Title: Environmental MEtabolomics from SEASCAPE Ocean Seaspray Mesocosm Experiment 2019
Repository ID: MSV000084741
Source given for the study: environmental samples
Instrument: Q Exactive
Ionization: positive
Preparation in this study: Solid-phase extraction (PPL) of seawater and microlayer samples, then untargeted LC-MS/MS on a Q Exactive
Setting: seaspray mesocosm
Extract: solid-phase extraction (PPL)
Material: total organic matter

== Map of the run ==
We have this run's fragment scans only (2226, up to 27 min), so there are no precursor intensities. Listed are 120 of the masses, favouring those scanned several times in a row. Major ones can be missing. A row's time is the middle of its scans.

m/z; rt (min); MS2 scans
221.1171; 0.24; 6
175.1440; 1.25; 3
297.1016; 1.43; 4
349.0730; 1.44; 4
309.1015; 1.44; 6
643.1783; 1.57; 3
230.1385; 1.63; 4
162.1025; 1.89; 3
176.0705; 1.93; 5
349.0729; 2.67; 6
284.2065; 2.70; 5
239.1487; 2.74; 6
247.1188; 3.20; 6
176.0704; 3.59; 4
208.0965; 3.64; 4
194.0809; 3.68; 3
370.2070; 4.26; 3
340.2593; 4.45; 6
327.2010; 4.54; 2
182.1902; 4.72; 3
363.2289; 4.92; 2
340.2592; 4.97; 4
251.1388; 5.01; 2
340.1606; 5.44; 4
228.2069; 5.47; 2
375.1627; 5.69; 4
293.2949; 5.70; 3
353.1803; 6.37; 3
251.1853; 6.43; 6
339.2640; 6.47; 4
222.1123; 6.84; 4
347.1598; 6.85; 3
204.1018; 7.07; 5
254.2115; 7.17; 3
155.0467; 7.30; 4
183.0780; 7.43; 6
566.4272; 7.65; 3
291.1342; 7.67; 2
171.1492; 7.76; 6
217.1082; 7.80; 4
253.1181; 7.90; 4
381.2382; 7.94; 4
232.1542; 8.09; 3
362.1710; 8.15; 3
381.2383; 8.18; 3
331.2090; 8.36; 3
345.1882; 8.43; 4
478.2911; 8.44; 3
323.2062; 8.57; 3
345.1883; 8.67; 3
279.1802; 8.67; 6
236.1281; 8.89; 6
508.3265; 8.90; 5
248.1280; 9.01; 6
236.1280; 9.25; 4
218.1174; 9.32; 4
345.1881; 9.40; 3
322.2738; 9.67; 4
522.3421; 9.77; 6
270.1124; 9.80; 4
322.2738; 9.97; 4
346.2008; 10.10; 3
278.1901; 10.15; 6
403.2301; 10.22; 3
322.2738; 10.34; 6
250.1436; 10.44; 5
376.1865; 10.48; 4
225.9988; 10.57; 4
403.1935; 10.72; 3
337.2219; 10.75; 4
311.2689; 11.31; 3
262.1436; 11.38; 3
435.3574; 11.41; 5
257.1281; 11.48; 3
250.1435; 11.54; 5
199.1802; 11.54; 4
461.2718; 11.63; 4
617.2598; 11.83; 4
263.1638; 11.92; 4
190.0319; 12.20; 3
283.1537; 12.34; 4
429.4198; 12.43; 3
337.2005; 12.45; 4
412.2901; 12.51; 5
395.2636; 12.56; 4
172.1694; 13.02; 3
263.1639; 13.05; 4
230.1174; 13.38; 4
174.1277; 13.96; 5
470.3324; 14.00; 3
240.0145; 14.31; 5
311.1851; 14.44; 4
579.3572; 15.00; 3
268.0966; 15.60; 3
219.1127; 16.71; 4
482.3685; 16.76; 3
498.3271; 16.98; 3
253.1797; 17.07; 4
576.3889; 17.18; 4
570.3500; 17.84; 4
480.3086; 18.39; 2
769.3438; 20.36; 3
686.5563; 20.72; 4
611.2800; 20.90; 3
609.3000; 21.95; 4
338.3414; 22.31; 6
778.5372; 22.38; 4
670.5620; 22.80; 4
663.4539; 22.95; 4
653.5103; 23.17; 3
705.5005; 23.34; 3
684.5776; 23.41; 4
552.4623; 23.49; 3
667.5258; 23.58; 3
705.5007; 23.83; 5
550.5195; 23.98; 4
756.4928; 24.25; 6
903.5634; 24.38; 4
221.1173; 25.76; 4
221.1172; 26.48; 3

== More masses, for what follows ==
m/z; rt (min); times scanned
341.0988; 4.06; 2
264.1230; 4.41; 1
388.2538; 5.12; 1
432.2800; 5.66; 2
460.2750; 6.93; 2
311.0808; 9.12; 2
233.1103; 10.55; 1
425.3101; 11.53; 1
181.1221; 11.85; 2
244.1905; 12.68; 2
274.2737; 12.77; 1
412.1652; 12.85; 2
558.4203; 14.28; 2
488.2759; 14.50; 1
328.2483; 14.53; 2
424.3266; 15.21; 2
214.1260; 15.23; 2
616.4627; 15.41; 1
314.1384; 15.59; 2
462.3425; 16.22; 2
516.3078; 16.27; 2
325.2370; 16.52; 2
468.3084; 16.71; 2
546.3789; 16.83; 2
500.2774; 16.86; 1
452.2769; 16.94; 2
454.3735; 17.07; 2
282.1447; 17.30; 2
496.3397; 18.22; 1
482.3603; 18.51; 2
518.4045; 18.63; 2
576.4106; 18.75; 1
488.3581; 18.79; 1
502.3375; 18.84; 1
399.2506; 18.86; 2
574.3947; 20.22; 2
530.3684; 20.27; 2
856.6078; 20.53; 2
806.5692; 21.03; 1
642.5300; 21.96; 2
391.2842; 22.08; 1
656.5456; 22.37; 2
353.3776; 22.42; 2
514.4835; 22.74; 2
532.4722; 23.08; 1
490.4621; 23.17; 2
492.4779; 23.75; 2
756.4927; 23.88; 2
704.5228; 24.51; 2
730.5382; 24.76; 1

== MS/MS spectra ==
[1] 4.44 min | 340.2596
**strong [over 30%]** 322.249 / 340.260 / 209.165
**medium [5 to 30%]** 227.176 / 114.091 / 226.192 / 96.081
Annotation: [M+H]+ of C18H33N3O3, probably O=C1CCCCCNC(=O)CCCCCNC(=O)CCCCCN1. Confidence 0.74. Likely class: Lactams.
Chance of each structure for C18H33N3O3 [M+H]+:
  O=C1CCCCCNC(=O)CCCCCNC(=O)CCCCCN1, p=74%
  not listed, p=26%
Peak assignments:
  m/z 96.081 C6H10N+
  m/z 114.091 C6H12NO+
  m/z 209.165 C12H21N2O+ (C6H13NO2 lost)
  m/z 226.192 C12H24N3O+ (C6H10O2 lost)
  m/z 227.176 C12H23N2O2+ (C6H11NO lost)
  m/z 322.249 C18H32N3O2+ (H2O lost)
  m/z 340.260 C18H34N3O3+ precursor

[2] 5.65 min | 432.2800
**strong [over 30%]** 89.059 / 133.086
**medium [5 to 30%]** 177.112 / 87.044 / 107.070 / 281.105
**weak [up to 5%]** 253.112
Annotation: [M+NH4]+ of C18H38O10, probably Nonaethylene glycol, OCCOCCOCCOCCOCCOCCOCCOCCOCCO. Confidence 0.86. Likely class: Organooxygen compounds.
Chance of each structure for C18H38O10 [M+NH4]+:
  Nonaethylene glycol, OCCOCCOCCOCCOCCOCCOCCOCCOCCO, p=86%
  not listed, p=14%
Peak assignments:
  m/z 87.044 C4H7O2+
  m/z 89.059 C4H9O2+ (*CCOCCO)
  m/z 107.070 C4H11O3+ (*OCCOCCO)
  m/z 133.086 C6H13O3+ (*CCOCCOCCO)
  m/z 177.112 C8H17O4+ (*CCOCCOCCOCCO)

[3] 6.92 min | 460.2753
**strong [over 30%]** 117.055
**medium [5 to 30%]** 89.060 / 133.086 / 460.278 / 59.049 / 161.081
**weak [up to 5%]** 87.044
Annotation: [M+NH4]+ of C19H38O11, probably COC(=O)COCCOCCOCCOCCOCCOCCOCCOCCO. Confidence 0.74. Likely class: Carboxylic acids and derivatives.
Chance of each structure for C19H38O11 [M+NH4]+:
  COC(=O)COCCOCCOCCOCCOCCOCCOCCOCCO, p=74%
  O=C(O)CCOCCOCCOCCOCCOCCOCCOCCOCCO, p=5%
  not listed, p=21%
Peak assignments:
  m/z 59.049 C3H7O+
  m/z 87.044 C4H7O2+
  m/z 89.060 C4H9O2+ (*CCOCCO)
  m/z 117.055 C5H9O3+
  m/z 133.086 C6H13O3+ (*CCOCCOCCO)
  m/z 161.081 C7H13O4+
  m/z 460.278 C19H42NO11+ precursor

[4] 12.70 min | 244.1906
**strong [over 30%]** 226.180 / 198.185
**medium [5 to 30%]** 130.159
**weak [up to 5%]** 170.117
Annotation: Tentatively 5-(dibutylamino)-5-oxopentanoic acid, CCCCN(CCCC)C(=O)CCCC(=O)O (C13H25NO3, [M+H]+). Confidence 0.52.
Chance of each structure for C13H25NO3 [M+H]+:
  5-(dibutylamino)-5-oxopentanoic acid, CCCCN(CCCC)C(=O)CCCC(=O)O, p=52%
  5-[bis(2-methylpropyl)amino]-5-oxopentanoic acid, CC(C)CN(CC(C)C)C(=O)CCCC(=O)O, p=5%
  not listed, p=43%
Peak assignments:
  m/z 130.159 C8H20N+ (C5H6O3 lost)
  m/z 170.117 C9H16NO2+ (C4H10O lost)
  m/z 198.185 C12H24NO+ (CH2O2 lost)
  m/z 226.180 C13H24NO2+ (H2O lost)

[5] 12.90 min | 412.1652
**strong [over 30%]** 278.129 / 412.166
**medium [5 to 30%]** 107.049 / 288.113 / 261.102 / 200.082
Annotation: Putatively Coelenteramide (C25H21N3O3, [M+H]+): O=C(Cc1ccc(O)cc1)Nc1ncc(-c2ccc(O)cc2)nc1Cc1ccccc1.
Peak assignments:
  m/z 107.049 C7H7O+ hydroxybenzyl
  m/z 200.082 C11H10N3O+
  m/z 261.102 C17H13N2O+ (*c1ncc(-c2ccc(O)cc2)nc1Cc1ccccc1)
  m/z 278.129 C17H16N3O+ (*Nc1ncc(-c2ccc(O)cc2)nc1Cc1ccccc1)
  m/z 288.113 C18H14N3O+ (C7H8O2 lost)
  m/z 412.166 C25H22N3O3+ precursor

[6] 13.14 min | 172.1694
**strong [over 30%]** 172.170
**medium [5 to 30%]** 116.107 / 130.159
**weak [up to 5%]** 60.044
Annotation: [M+H]+ of C10H21NO, probably N,N-Dibutylacetamide, CCCCN(CCCC)C(C)=O. Confidence 0.71.
Chance of each structure for C10H21NO [M+H]+:
  N,N-Dibutylacetamide, CCCCN(CCCC)C(C)=O, p=71%
  not listed, p=29%
Peak assignments:
  m/z 60.044 C2H6NO+ (C8H16 lost)
  m/z 116.107 C6H14NO+ (*N(CCCC)C(C)=O)
  m/z 130.159 C8H20N+ (C2H2O lost)
  m/z 172.170 C10H22NO+ precursor

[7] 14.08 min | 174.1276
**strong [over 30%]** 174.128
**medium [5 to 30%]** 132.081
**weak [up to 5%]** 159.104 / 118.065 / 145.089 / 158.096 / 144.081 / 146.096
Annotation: C12H15N, seen as [M+H]+. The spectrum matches 2,2,4-Trimethyl-1,2-dihydroquinoline, c1cccc2c1C(C)=CC(C)(C)N2 (MSI level 2). Compound class: Quinolines and derivatives.
Peak assignments:
  m/z 118.065 C8H8N+ (C4H8 lost)
  m/z 132.081 C9H10N+ (C3H6 lost)
  m/z 144.081 C10H10N+ (C2H6 lost)
  m/z 145.089 C10H11N+•
  m/z 158.096 C11H12N+ (CH4 lost)
  m/z 159.104 C11H13N+•
  m/z 174.128 C12H16N+ precursor

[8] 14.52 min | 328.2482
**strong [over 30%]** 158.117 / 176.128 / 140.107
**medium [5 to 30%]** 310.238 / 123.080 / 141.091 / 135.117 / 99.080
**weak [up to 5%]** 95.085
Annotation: C18H33NO4, [M+H]+, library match (level 2). SMILES C1CCCCC(C)OC(=O)CC(O)C(CC(C)C)NC(=O)CC1.
Peak assignments:
  m/z 123.080 C8H11O+
  m/z 135.117 C10H15+ (C8H19NO4 lost)
  m/z 140.107 C8H14NO+ (C10H20O3 lost)
  m/z 158.117 C8H16NO2+ (C10H18O2 lost)
  m/z 176.128 C8H18NO3+ (C10H16O lost)
  m/z 310.238 C18H32NO3+ (H2O lost)

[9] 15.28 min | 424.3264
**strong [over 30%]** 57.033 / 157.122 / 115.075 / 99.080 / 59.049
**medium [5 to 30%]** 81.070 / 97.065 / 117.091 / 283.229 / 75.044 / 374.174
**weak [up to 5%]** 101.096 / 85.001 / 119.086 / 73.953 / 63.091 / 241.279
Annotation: Tentatively C=CCOCC(C)OCC(C)OCC(C)OCC(C)OCC(C)OCC(C)O (C21H42O7, [M+NH4]+). Confidence 0.61. Likely class: Organooxygen compounds.
Chance of each structure for C21H42O7 [M+NH4]+:
  C=CCOCC(C)OCC(C)OCC(C)OCC(C)OCC(C)OCC(C)O, p=61%
  C=CCOC(C)COC(C)COC(C)COC(C)COC(C)COC(C)CO (in silico), p=3%
  not listed, p=36%
Peak assignments:
  m/z 57.033 C3H5O+
  m/z 59.049 C3H7O+
  m/z 75.044 C3H7O2+
  m/z 81.070 C6H9+
  m/z 97.065 C6H9O+
  m/z 99.080 C6H11O+
  m/z 101.096 C6H13O+
  m/z 115.075 C6H11O2+
  m/z 117.091 C6H13O2+
  m/z 119.086 C9H11+
  m/z 157.122 C9H17O2+

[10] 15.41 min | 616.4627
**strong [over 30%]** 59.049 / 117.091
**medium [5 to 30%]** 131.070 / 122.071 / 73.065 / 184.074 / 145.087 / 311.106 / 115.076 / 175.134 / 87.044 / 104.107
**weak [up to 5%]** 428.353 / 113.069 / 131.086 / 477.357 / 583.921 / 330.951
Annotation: [M+NH4]+ of C30H62O11, probably PPG (10), CC(O)COC(C)COC(C)COC(C)COC(C)COC(C)COC(C)COC(C)COC(C)COC(C)CO. Confidence 0.75. Likely class: Organooxygen compounds.
Chance of each structure for C30H62O11 [M+NH4]+:
  PPG (10), CC(O)COC(C)COC(C)COC(C)COC(C)COC(C)COC(C)COC(C)COC(C)COC(C)CO, p=75%
  CC(O)COC(C)COC(C)COC(C)COC(C)COCC(C)OCC(C)OCC(C)OCC(C)OCC(C)O, p=6%
  not listed, p=19%
Peak assignments:
  m/z 59.049 C3H7O+
  m/z 73.065 C4H9O+
  m/z 87.044 C4H7O2+
  m/z 115.076 C6H11O2+
  m/z 117.091 C6H13O2+
  m/z 131.070 C6H11O3+
  m/z 131.086 C10H11+
  m/z 175.134 C9H19O3+

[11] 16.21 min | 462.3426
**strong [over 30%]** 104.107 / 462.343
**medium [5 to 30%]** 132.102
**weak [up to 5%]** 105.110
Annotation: Tentatively LDGCC 14:0, CCCCCCCCCCCCCC(=O)OCC(O)COC(OCC[N+](C)(C)C)C(=O)[O-] or a related isomer (C24H47NO7, [M+H]+). Confidence 0.63.
Peak assignments:
  m/z 104.107 C5H14NO+
  m/z 132.102 C6H14NO2+
  m/z 462.343 C24H48NO7+ precursor

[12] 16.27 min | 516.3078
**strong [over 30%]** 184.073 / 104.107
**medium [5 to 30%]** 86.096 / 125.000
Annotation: Level 3: LPC 18:4 | C26H46NO7P | [M+H]+.
Peak assignments:
  m/z 86.096 C5H12N+
  m/z 104.107 C5H14NO+
  m/z 125.000 C2H6O4P+
  m/z 184.073 C5H15NO4P+

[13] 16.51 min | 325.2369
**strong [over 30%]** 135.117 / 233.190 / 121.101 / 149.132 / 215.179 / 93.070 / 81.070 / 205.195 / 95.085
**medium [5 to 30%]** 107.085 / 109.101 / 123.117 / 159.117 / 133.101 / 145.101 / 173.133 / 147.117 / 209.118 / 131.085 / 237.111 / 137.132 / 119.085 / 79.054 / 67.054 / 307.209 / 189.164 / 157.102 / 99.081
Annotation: Probably MG 16:3, C19H32O4, as [M+H]+. Confidence 0.87.
Peak assignments:
  m/z 67.054 C5H7+
  m/z 79.054 C6H7+
  m/z 81.070 C6H9+
  m/z 93.070 C7H9+
  m/z 95.085 C7H11+
  m/z 99.081 C6H11O+
  m/z 107.085 C8H11+
  m/z 109.101 C8H13+
  m/z 119.085 C9H11+
  m/z 121.101 C9H13+
  m/z 123.117 C9H15+
  m/z 131.085 C10H11+
  m/z 133.101 C10H13+ (C9H20O4 lost)
  m/z 135.117 C10H15+ (C9H18O4 lost)
  m/z 137.132 C10H17+ (C9H16O4 lost)
  m/z 145.101 C11H13+
  m/z 147.117 C11H15+ (C8H18O4 lost)
  m/z 149.132 C11H17+ (C8H16O4 lost)
  m/z 157.102 C12H13+
  m/z 159.117 C12H15+
  m/z 173.133 C13H17+
  m/z 189.164 C14H21+ (C5H12O4 lost)
  m/z 205.195 C15H25+ (C4H8O4 lost)
  m/z 215.179 C16H23+
  m/z 233.190 C16H25O+ (C3H8O3 lost)

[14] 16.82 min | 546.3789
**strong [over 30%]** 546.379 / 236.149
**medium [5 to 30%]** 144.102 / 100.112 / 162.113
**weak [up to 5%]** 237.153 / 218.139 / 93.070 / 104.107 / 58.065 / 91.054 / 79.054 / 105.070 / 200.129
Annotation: [M+H]+ of LDGTS 22:6, C32H51NO6 (rule-based lipid annotation).
Peak assignments:
  m/z 58.065 C3H8N+
  m/z 79.054 C6H7+
  m/z 91.054 C7H7+
  m/z 93.070 C7H9+
  m/z 100.112 C6H14N+
  m/z 105.070 C8H9+
  m/z 144.102 C7H14NO2+
  m/z 162.113 C7H16NO3+
  m/z 200.129 C10H18NO3+
  m/z 218.139 C10H20NO4+
  m/z 236.149 C10H22NO5+
  m/z 546.379 C32H52NO6+ precursor

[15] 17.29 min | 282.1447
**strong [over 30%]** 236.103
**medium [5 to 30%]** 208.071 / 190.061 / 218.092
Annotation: Tentatively CCOC(=O)C(=CNc1cc(C)nn1C)C(=O)OCC (C13H19N3O4, [M+H]+). Confidence 0.52.
Chance of each structure for C13H19N3O4 [M+H]+:
  CCOC(=O)C(=CNc1cc(C)nn1C)C(=O)OCC, p=52%
  CCOC(=O)C(=CNc1ccnn1CC)C(=O)OCC, p=6%
  CCOC(=O)Nc1cc(NC(=O)OCC)c(C)nc1C, p=5%
  not listed, p=37%
Peak assignments:
  m/z 208.071 C9H10N3O3+ (C4H10O lost)
  m/z 218.092 C11H12N3O2+
  m/z 236.103 C11H14N3O3+ (C2H6O lost)

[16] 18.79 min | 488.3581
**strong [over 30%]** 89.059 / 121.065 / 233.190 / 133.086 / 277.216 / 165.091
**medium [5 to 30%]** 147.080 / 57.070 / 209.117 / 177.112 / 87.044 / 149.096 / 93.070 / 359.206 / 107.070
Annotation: [M+NH4]+ of C26H46O7, probably CC(C)(C)CC(C)(C)c1ccc(OCCOCCOCCOCCOCCOCCO)cc1. Confidence 0.76. Likely class: Benzene and substituted derivatives.
Chance of each structure for C26H46O7 [M+NH4]+:
  CC(C)(C)CC(C)(C)c1ccc(OCCOCCOCCOCCOCCOCCO)cc1, p=76%
  not listed, p=24%
Peak assignments:
  m/z 57.070 C4H9+ (*C(C)(C)C)
  m/z 87.044 C4H7O2+
  m/z 93.070 C7H9+
  m/z 107.070 C4H11O3+ (*OCCOCCO)
  m/z 121.065 C8H9O+
  m/z 147.080 C10H11O+
  m/z 149.096 C10H13O+
  m/z 165.091 C10H13O2+
  m/z 209.117 C12H17O3+
  m/z 233.190 C16H25O+ (*CCOc1ccc(C(C)(C)CC(C)(C)C)cc1)
  m/z 359.206 C18H31O7+ (*c1ccc(OCCOCCOCCOCCOCCOCCO)cc1)

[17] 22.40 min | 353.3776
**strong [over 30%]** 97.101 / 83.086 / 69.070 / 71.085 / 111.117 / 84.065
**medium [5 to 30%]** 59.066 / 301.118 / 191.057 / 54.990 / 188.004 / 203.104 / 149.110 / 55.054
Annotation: Tentatively the lipid FOH 24:1 (C24H48O, [M+H]+). This scan alone may not settle the call. Confidence 0.59.
Peak assignments:
  m/z 55.054 C4H7+
  m/z 69.070 C5H9+
  m/z 71.085 C5H11+
  m/z 83.086 C6H11+
  m/z 97.101 C7H13+
  m/z 111.117 C8H15+

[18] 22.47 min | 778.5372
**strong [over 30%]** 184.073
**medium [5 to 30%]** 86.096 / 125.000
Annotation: [M+H]+ of PC 36:6, C44H76NO8P (rule-based lipid annotation).
Peak assignments:
  m/z 86.096 C5H12N+
  m/z 125.000 C2H6O4P+
  m/z 184.073 C5H15NO4P+

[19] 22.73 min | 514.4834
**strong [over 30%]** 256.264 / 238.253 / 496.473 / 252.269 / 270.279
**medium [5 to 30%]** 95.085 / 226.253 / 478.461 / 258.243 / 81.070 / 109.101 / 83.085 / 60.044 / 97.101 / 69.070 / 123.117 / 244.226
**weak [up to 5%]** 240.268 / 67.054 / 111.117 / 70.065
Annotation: Tentatively the lipid Cer 31:0;O3 (C31H63NO4, [M+H]+). Confidence 0.61.
Peak assignments:
  m/z 60.044 C2H6NO+
  m/z 67.054 C5H7+
  m/z 69.070 C5H9+
  m/z 70.065 C4H8N+
  m/z 81.070 C6H9+
  m/z 83.085 C6H11+
  m/z 95.085 C7H11+
  m/z 97.101 C7H13+
  m/z 109.101 C8H13+
  m/z 111.117 C8H15+
  m/z 123.117 C9H15+
  m/z 226.253 C15H32N+
  m/z 238.253 C16H32N+
  m/z 240.268 C16H34N+
  m/z 252.269 C17H34N+
  m/z 256.264 C16H34NO+
  m/z 258.243 C15H32NO2+
  m/z 270.279 C17H36NO+
  m/z 478.461 C31H60NO2+ (2 H2O lost)
  m/z 496.473 C31H62NO3+ (H2O lost)

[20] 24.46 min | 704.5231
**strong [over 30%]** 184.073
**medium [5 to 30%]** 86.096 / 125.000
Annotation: Lipid: PC 30:1 (C38H74NO8P, [M+H]+). Sum composition; the individual chains are not resolved.
Peak assignments:
  m/z 86.096 C5H12N+
  m/z 125.000 C2H6O4P+
  m/z 184.073 C5H15NO4P+

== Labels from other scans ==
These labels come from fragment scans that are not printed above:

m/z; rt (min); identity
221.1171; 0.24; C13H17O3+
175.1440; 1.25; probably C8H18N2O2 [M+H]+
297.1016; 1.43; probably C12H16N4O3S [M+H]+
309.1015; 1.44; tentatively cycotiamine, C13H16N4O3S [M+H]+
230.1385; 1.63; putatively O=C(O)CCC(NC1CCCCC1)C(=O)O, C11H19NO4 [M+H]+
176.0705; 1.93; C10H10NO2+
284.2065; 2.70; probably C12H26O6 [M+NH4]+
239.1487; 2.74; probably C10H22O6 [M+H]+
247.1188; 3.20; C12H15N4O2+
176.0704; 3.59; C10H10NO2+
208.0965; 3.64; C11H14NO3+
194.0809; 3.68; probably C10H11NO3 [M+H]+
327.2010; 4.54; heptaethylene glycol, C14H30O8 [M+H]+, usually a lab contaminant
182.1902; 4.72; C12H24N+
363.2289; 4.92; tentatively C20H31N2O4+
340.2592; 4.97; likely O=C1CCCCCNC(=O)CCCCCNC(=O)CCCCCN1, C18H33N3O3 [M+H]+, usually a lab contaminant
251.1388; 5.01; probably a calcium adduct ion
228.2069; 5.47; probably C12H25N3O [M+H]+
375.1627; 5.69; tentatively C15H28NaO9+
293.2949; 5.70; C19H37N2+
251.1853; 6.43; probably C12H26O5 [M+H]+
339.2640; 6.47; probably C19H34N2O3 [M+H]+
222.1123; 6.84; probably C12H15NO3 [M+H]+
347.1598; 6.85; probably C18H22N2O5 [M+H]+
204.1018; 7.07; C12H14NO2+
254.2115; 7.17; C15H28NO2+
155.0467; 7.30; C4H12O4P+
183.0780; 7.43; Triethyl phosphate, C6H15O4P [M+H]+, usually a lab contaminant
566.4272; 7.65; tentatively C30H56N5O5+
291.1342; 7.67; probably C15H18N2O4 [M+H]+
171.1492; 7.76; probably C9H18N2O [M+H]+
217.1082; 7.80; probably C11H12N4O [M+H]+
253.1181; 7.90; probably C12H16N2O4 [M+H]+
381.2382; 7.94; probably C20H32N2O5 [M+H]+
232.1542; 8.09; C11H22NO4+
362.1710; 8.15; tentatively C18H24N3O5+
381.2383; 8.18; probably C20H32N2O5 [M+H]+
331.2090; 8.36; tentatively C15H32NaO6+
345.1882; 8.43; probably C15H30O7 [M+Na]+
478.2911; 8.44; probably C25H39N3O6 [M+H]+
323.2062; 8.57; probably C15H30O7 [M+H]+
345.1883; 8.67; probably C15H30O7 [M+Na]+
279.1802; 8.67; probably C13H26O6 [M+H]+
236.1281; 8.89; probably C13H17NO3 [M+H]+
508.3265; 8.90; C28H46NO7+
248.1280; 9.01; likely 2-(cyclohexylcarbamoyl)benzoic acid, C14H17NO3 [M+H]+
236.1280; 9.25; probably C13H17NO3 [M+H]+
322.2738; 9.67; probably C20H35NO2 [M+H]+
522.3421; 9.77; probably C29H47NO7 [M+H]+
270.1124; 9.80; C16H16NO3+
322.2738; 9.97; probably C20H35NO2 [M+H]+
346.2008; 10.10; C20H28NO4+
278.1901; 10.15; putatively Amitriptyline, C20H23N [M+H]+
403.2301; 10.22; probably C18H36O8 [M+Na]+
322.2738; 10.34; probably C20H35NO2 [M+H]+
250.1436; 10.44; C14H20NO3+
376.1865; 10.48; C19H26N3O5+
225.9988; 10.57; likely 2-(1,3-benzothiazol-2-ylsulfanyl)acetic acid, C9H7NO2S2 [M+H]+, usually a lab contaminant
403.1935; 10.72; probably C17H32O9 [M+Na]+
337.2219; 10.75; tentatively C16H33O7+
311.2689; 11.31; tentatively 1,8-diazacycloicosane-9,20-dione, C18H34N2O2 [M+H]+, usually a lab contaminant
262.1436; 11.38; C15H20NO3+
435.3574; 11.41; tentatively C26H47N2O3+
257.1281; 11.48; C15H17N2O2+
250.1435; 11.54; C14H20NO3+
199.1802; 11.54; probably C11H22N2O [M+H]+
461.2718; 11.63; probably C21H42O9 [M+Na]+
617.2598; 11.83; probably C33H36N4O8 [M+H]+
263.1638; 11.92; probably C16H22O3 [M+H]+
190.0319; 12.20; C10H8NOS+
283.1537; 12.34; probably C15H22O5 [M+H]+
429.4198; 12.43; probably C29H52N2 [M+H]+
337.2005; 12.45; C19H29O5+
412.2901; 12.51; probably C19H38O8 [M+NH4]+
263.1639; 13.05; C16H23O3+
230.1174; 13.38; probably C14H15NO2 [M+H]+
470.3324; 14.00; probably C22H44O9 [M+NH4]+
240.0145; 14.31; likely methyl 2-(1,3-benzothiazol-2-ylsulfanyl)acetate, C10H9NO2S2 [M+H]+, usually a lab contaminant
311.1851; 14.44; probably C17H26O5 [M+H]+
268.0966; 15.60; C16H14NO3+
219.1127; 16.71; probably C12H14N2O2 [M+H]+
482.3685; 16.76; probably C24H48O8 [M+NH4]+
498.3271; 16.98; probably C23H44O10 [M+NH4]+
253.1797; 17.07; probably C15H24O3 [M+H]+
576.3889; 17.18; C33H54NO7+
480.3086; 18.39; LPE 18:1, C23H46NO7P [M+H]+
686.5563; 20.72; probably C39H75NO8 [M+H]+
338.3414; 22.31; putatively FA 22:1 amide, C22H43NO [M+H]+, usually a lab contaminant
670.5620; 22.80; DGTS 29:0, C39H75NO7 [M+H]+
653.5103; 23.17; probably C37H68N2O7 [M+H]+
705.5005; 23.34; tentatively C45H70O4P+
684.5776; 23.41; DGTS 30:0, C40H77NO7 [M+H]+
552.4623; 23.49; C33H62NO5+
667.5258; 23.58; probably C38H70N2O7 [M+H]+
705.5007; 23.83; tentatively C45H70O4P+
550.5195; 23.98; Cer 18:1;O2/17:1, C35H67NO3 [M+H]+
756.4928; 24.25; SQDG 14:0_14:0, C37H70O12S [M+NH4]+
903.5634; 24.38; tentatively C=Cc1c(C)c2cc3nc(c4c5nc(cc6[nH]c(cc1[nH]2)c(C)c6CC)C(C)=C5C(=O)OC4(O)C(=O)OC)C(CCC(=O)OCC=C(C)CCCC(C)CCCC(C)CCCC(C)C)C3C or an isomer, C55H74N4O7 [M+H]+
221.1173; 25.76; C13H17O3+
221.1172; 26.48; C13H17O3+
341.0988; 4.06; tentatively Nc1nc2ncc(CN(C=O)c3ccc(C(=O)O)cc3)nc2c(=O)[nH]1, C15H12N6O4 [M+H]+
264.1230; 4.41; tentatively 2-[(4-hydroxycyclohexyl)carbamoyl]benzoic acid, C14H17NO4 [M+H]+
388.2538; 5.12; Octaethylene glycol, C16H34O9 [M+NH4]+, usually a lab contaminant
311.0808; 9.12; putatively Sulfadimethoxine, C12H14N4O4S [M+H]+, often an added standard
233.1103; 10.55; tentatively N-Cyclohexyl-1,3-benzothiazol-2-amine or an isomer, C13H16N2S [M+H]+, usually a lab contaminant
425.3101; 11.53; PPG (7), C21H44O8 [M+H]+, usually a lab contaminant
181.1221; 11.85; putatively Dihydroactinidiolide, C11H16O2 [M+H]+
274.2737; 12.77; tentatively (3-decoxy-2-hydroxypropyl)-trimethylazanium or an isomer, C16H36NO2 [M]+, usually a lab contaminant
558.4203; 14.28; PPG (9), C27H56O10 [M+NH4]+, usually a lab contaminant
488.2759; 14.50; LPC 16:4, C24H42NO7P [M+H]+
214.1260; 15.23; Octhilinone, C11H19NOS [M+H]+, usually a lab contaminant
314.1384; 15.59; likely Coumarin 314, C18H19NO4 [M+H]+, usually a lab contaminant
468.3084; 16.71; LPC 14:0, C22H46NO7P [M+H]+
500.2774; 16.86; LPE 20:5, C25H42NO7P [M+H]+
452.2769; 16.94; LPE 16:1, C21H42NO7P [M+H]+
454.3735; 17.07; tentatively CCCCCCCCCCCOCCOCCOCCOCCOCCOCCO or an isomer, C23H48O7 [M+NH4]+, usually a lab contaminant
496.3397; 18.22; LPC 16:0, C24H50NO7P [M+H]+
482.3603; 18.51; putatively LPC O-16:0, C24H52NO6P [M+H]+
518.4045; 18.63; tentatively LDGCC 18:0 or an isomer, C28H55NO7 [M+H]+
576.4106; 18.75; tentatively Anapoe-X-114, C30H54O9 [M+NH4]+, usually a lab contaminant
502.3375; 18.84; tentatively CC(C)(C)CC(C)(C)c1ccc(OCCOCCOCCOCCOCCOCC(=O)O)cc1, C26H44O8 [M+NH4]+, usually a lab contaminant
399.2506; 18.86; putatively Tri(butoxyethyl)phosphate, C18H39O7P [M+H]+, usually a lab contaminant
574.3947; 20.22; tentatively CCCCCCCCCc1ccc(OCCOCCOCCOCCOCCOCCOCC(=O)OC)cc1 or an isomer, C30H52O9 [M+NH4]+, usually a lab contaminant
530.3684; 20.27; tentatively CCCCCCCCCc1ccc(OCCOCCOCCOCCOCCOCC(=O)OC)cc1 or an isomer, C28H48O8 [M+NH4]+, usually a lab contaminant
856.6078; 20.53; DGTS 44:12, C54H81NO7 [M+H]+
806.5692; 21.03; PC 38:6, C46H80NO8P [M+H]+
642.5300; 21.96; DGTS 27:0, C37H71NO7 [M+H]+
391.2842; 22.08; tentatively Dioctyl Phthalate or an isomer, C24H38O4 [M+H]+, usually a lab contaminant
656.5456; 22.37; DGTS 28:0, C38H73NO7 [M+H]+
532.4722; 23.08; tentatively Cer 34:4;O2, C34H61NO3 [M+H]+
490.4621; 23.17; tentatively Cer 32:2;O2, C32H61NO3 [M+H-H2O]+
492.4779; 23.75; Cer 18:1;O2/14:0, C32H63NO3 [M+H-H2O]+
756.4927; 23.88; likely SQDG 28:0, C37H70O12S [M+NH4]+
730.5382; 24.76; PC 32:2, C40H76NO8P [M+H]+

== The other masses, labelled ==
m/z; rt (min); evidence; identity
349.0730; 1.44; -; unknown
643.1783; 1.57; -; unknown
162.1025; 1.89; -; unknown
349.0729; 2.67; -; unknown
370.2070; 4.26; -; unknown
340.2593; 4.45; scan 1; likely O=C1CCCCCNC(=O)CCCCCNC(=O)CCCCCN1, C18H33N3O3 [M+H]+, usually a lab contaminant
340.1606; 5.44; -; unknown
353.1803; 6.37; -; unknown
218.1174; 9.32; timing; probably [M+H-H2O]+ of the molecule that gives 236.1280 (C13H17NO3)
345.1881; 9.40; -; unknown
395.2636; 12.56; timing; probably [M+H]+ of the molecule that gives 412.2901 (C19H38O8)
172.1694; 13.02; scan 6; likely N,N-Dibutylacetamide, C10H21NO [M+H]+, usually a lab contaminant
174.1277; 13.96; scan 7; putatively 2,2,4-Trimethyl-1,2-dihydroquinoline, C12H15N [M+H]+, usually a lab contaminant
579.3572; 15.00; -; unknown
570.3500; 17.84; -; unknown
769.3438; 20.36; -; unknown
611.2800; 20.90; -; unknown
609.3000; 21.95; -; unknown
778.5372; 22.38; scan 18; PC 36:6, C44H76NO8P [M+H]+
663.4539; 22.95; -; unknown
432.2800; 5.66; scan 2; likely Nonaethylene glycol, C18H38O10 [M+NH4]+, usually a lab contaminant
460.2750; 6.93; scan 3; likely COC(=O)COCCOCCOCCOCCOCCOCCOCCOCCO, C19H38O11 [M+NH4]+, usually a lab contaminant
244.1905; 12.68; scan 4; tentatively 5-(dibutylamino)-5-oxopentanoic acid, C13H25NO3 [M+H]+
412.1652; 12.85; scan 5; putatively Coelenteramide, C25H21N3O3 [M+H]+
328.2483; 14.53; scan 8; putatively CC(C)CC1NC(=O)CCCCCCCC(C)OC(=O)CC1O, C18H33NO4 [M+H]+
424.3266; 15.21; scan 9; tentatively C=CCOCC(C)OCC(C)OCC(C)OCC(C)OCC(C)OCC(C)O, C21H42O7 [M+NH4]+, usually a lab contaminant
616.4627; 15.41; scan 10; likely PPG (10), C30H62O11 [M+NH4]+, usually a lab contaminant
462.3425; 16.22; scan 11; tentatively LDGCC 14:0 or an isomer, C24H47NO7 [M+H]+
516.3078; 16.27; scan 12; LPC 18:4, C26H46NO7P [M+H]+
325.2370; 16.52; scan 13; likely MG 16:3, C19H32O4 [M+H]+
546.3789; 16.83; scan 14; LDGTS 22:6, C32H51NO6 [M+H]+
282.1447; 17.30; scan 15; tentatively CCOC(=O)C(=CNc1cc(C)nn1C)C(=O)OCC, C13H19N3O4 [M+H]+
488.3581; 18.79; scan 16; likely CC(C)(C)CC(C)(C)c1ccc(OCCOCCOCCOCCOCCOCCO)cc1, C26H46O7 [M+NH4]+, usually a lab contaminant
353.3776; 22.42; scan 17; tentatively FOH 24:1, C24H48O [M+H]+
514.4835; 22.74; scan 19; tentatively Cer 31:0;O3, C31H63NO4 [M+H]+
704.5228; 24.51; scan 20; PC 30:1, C38H74NO8P [M+H]+

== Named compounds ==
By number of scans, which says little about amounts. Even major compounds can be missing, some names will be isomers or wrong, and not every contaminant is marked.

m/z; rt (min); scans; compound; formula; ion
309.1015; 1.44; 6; tentatively cycotiamine; C13H16N4O3S; [M+H]+
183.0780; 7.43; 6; Triethyl phosphate, usually a lab contaminant; C6H15O4P; [M+H]+
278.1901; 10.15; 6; putatively Amitriptyline; C20H23N; [M+H]+
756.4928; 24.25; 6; SQDG 14:0_14:0; C37H70O12S; [M+NH4]+
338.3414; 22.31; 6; putatively FA 22:1 amide, usually a lab contaminant; C22H43NO; [M+H]+
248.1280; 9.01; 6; likely 2-(cyclohexylcarbamoyl)benzoic acid; C14H17NO3; [M+H]+
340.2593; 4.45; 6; likely O=C1CCCCCNC(=O)CCCCCNC(=O)CCCCCN1, usually a lab contaminant; C18H33N3O3; [M+H]+
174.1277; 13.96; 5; putatively 2,2,4-Trimethyl-1,2-dihydroquinoline, usually a lab contaminant; C12H15N; [M+H]+
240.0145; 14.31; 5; likely methyl 2-(1,3-benzothiazol-2-ylsulfanyl)acetate, usually a lab contaminant; C10H9NO2S2; [M+H]+
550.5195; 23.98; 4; Cer 18:1;O2/17:1; C35H67NO3; [M+H]+
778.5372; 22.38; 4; PC 36:6; C44H76NO8P; [M+H]+
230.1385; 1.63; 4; putatively O=C(O)CCC(NC1CCCCC1)C(=O)O; C11H19NO4; [M+H]+
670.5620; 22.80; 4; DGTS 29:0; C39H75NO7; [M+H]+
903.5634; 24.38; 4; tentatively C=Cc1c(C)c2cc3nc(c4c5nc(cc6[nH]c(cc1[nH]2)c(C)c6CC)C(C)=C5C(=O)OC4(O)C(=O)OC)C(CCC(=O)OCC=C(C)CCCC(C)CCCC(C)CCCC(C)C)C3C or an isomer; C55H74N4O7; [M+H]+
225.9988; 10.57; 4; likely 2-(1,3-benzothiazol-2-ylsulfanyl)acetic acid, usually a lab contaminant; C9H7NO2S2; [M+H]+
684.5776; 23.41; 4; DGTS 30:0; C40H77NO7; [M+H]+
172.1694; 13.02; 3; likely N,N-Dibutylacetamide, usually a lab contaminant; C10H21NO; [M+H]+
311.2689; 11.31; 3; tentatively 1,8-diazacycloicosane-9,20-dione, usually a lab contaminant; C18H34N2O2; [M+H]+
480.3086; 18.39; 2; LPE 18:1; C23H46NO7P; [M+H]+
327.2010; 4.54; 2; heptaethylene glycol, usually a lab contaminant; C14H30O8; [M+H]+
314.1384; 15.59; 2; likely Coumarin 314, usually a lab contaminant; C18H19NO4; [M+H]+
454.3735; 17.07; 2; tentatively CCCCCCCCCCCOCCOCCOCCOCCOCCOCCO or an isomer, usually a lab contaminant; C23H48O7; [M+NH4]+
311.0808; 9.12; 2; putatively Sulfadimethoxine, often an added standard; C12H14N4O4S; [M+H]+
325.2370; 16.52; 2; likely MG 16:3; C19H32O4; [M+H]+
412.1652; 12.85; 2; putatively Coelenteramide; C25H21N3O3; [M+H]+
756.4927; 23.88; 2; likely SQDG 28:0; C37H70O12S; [M+NH4]+
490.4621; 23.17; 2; tentatively Cer 32:2;O2; C32H61NO3; [M+H-H2O]+
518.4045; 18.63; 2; tentatively LDGCC 18:0 or an isomer; C28H55NO7; [M+H]+
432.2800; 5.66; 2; likely Nonaethylene glycol, usually a lab contaminant; C18H38O10; [M+NH4]+
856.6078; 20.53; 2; DGTS 44:12; C54H81NO7; [M+H]+
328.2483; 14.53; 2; putatively CC(C)CC1NC(=O)CCCCCCCC(C)OC(=O)CC1O; C18H33NO4; [M+H]+
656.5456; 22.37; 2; DGTS 28:0; C38H73NO7; [M+H]+
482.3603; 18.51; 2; putatively LPC O-16:0; C24H52NO6P; [M+H]+
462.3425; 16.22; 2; tentatively LDGCC 14:0 or an isomer; C24H47NO7; [M+H]+
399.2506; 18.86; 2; putatively Tri(butoxyethyl)phosphate, usually a lab contaminant; C18H39O7P; [M+H]+
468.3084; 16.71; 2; LPC 14:0; C22H46NO7P; [M+H]+
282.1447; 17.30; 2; tentatively CCOC(=O)C(=CNc1cc(C)nn1C)C(=O)OCC; C13H19N3O4; [M+H]+
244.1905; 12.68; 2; tentatively 5-(dibutylamino)-5-oxopentanoic acid; C13H25NO3; [M+H]+
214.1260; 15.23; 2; Octhilinone, usually a lab contaminant; C11H19NOS; [M+H]+
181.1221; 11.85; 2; putatively Dihydroactinidiolide; C11H16O2; [M+H]+
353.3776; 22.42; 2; tentatively FOH 24:1; C24H48O; [M+H]+
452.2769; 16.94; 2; LPE 16:1; C21H42NO7P; [M+H]+
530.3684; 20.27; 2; tentatively CCCCCCCCCc1ccc(OCCOCCOCCOCCOCCOCC(=O)OC)cc1 or an isomer, usually a lab contaminant; C28H48O8; [M+NH4]+
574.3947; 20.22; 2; tentatively CCCCCCCCCc1ccc(OCCOCCOCCOCCOCCOCCOCC(=O)OC)cc1 or an isomer, usually a lab contaminant; C30H52O9; [M+NH4]+
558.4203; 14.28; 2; PPG (9), usually a lab contaminant; C27H56O10; [M+NH4]+
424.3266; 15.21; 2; tentatively C=CCOCC(C)OCC(C)OCC(C)OCC(C)OCC(C)OCC(C)O, usually a lab contaminant; C21H42O7; [M+NH4]+
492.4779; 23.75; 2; Cer 18:1;O2/14:0; C32H63NO3; [M+H-H2O]+
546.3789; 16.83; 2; LDGTS 22:6; C32H51NO6; [M+H]+
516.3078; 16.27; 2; LPC 18:4; C26H46NO7P; [M+H]+
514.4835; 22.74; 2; tentatively Cer 31:0;O3; C31H63NO4; [M+H]+
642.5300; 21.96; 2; DGTS 27:0; C37H71NO7; [M+H]+
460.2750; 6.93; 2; likely COC(=O)COCCOCCOCCOCCOCCOCCOCCOCCO, usually a lab contaminant; C19H38O11; [M+NH4]+
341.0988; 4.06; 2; tentatively Nc1nc2ncc(CN(C=O)c3ccc(C(=O)O)cc3)nc2c(=O)[nH]1; C15H12N6O4; [M+H]+
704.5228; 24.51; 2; PC 30:1; C38H74NO8P; [M+H]+
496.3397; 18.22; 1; LPC 16:0; C24H50NO7P; [M+H]+
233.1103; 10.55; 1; tentatively N-Cyclohexyl-1,3-benzothiazol-2-amine or an isomer, usually a lab contaminant; C13H16N2S; [M+H]+
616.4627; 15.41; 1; likely PPG (10), usually a lab contaminant; C30H62O11; [M+NH4]+
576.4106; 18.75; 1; tentatively Anapoe-X-114, usually a lab contaminant; C30H54O9; [M+NH4]+
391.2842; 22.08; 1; tentatively Dioctyl Phthalate or an isomer, usually a lab contaminant; C24H38O4; [M+H]+
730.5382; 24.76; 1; PC 32:2; C40H76NO8P; [M+H]+
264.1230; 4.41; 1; tentatively 2-[(4-hydroxycyclohexyl)carbamoyl]benzoic acid; C14H17NO4; [M+H]+
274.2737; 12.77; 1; tentatively (3-decoxy-2-hydroxypropyl)-trimethylazanium or an isomer, usually a lab contaminant; C16H36NO2; [M]+
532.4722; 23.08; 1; tentatively Cer 34:4;O2; C34H61NO3; [M+H]+
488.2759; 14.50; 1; LPC 16:4; C24H42NO7P; [M+H]+
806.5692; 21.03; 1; PC 38:6; C46H80NO8P; [M+H]+
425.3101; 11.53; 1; PPG (7), usually a lab contaminant; C21H44O8; [M+H]+
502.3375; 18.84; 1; tentatively CC(C)(C)CC(C)(C)c1ccc(OCCOCCOCCOCCOCCOCC(=O)O)cc1, usually a lab contaminant; C26H44O8; [M+NH4]+
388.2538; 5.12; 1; Octaethylene glycol, usually a lab contaminant; C16H34O9; [M+NH4]+
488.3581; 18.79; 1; likely CC(C)(C)CC(C)(C)c1ccc(OCCOCCOCCOCCOCCOCCO)cc1, usually a lab contaminant; C26H46O7; [M+NH4]+
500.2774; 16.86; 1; LPE 20:5; C25H42NO7P; [M+H]+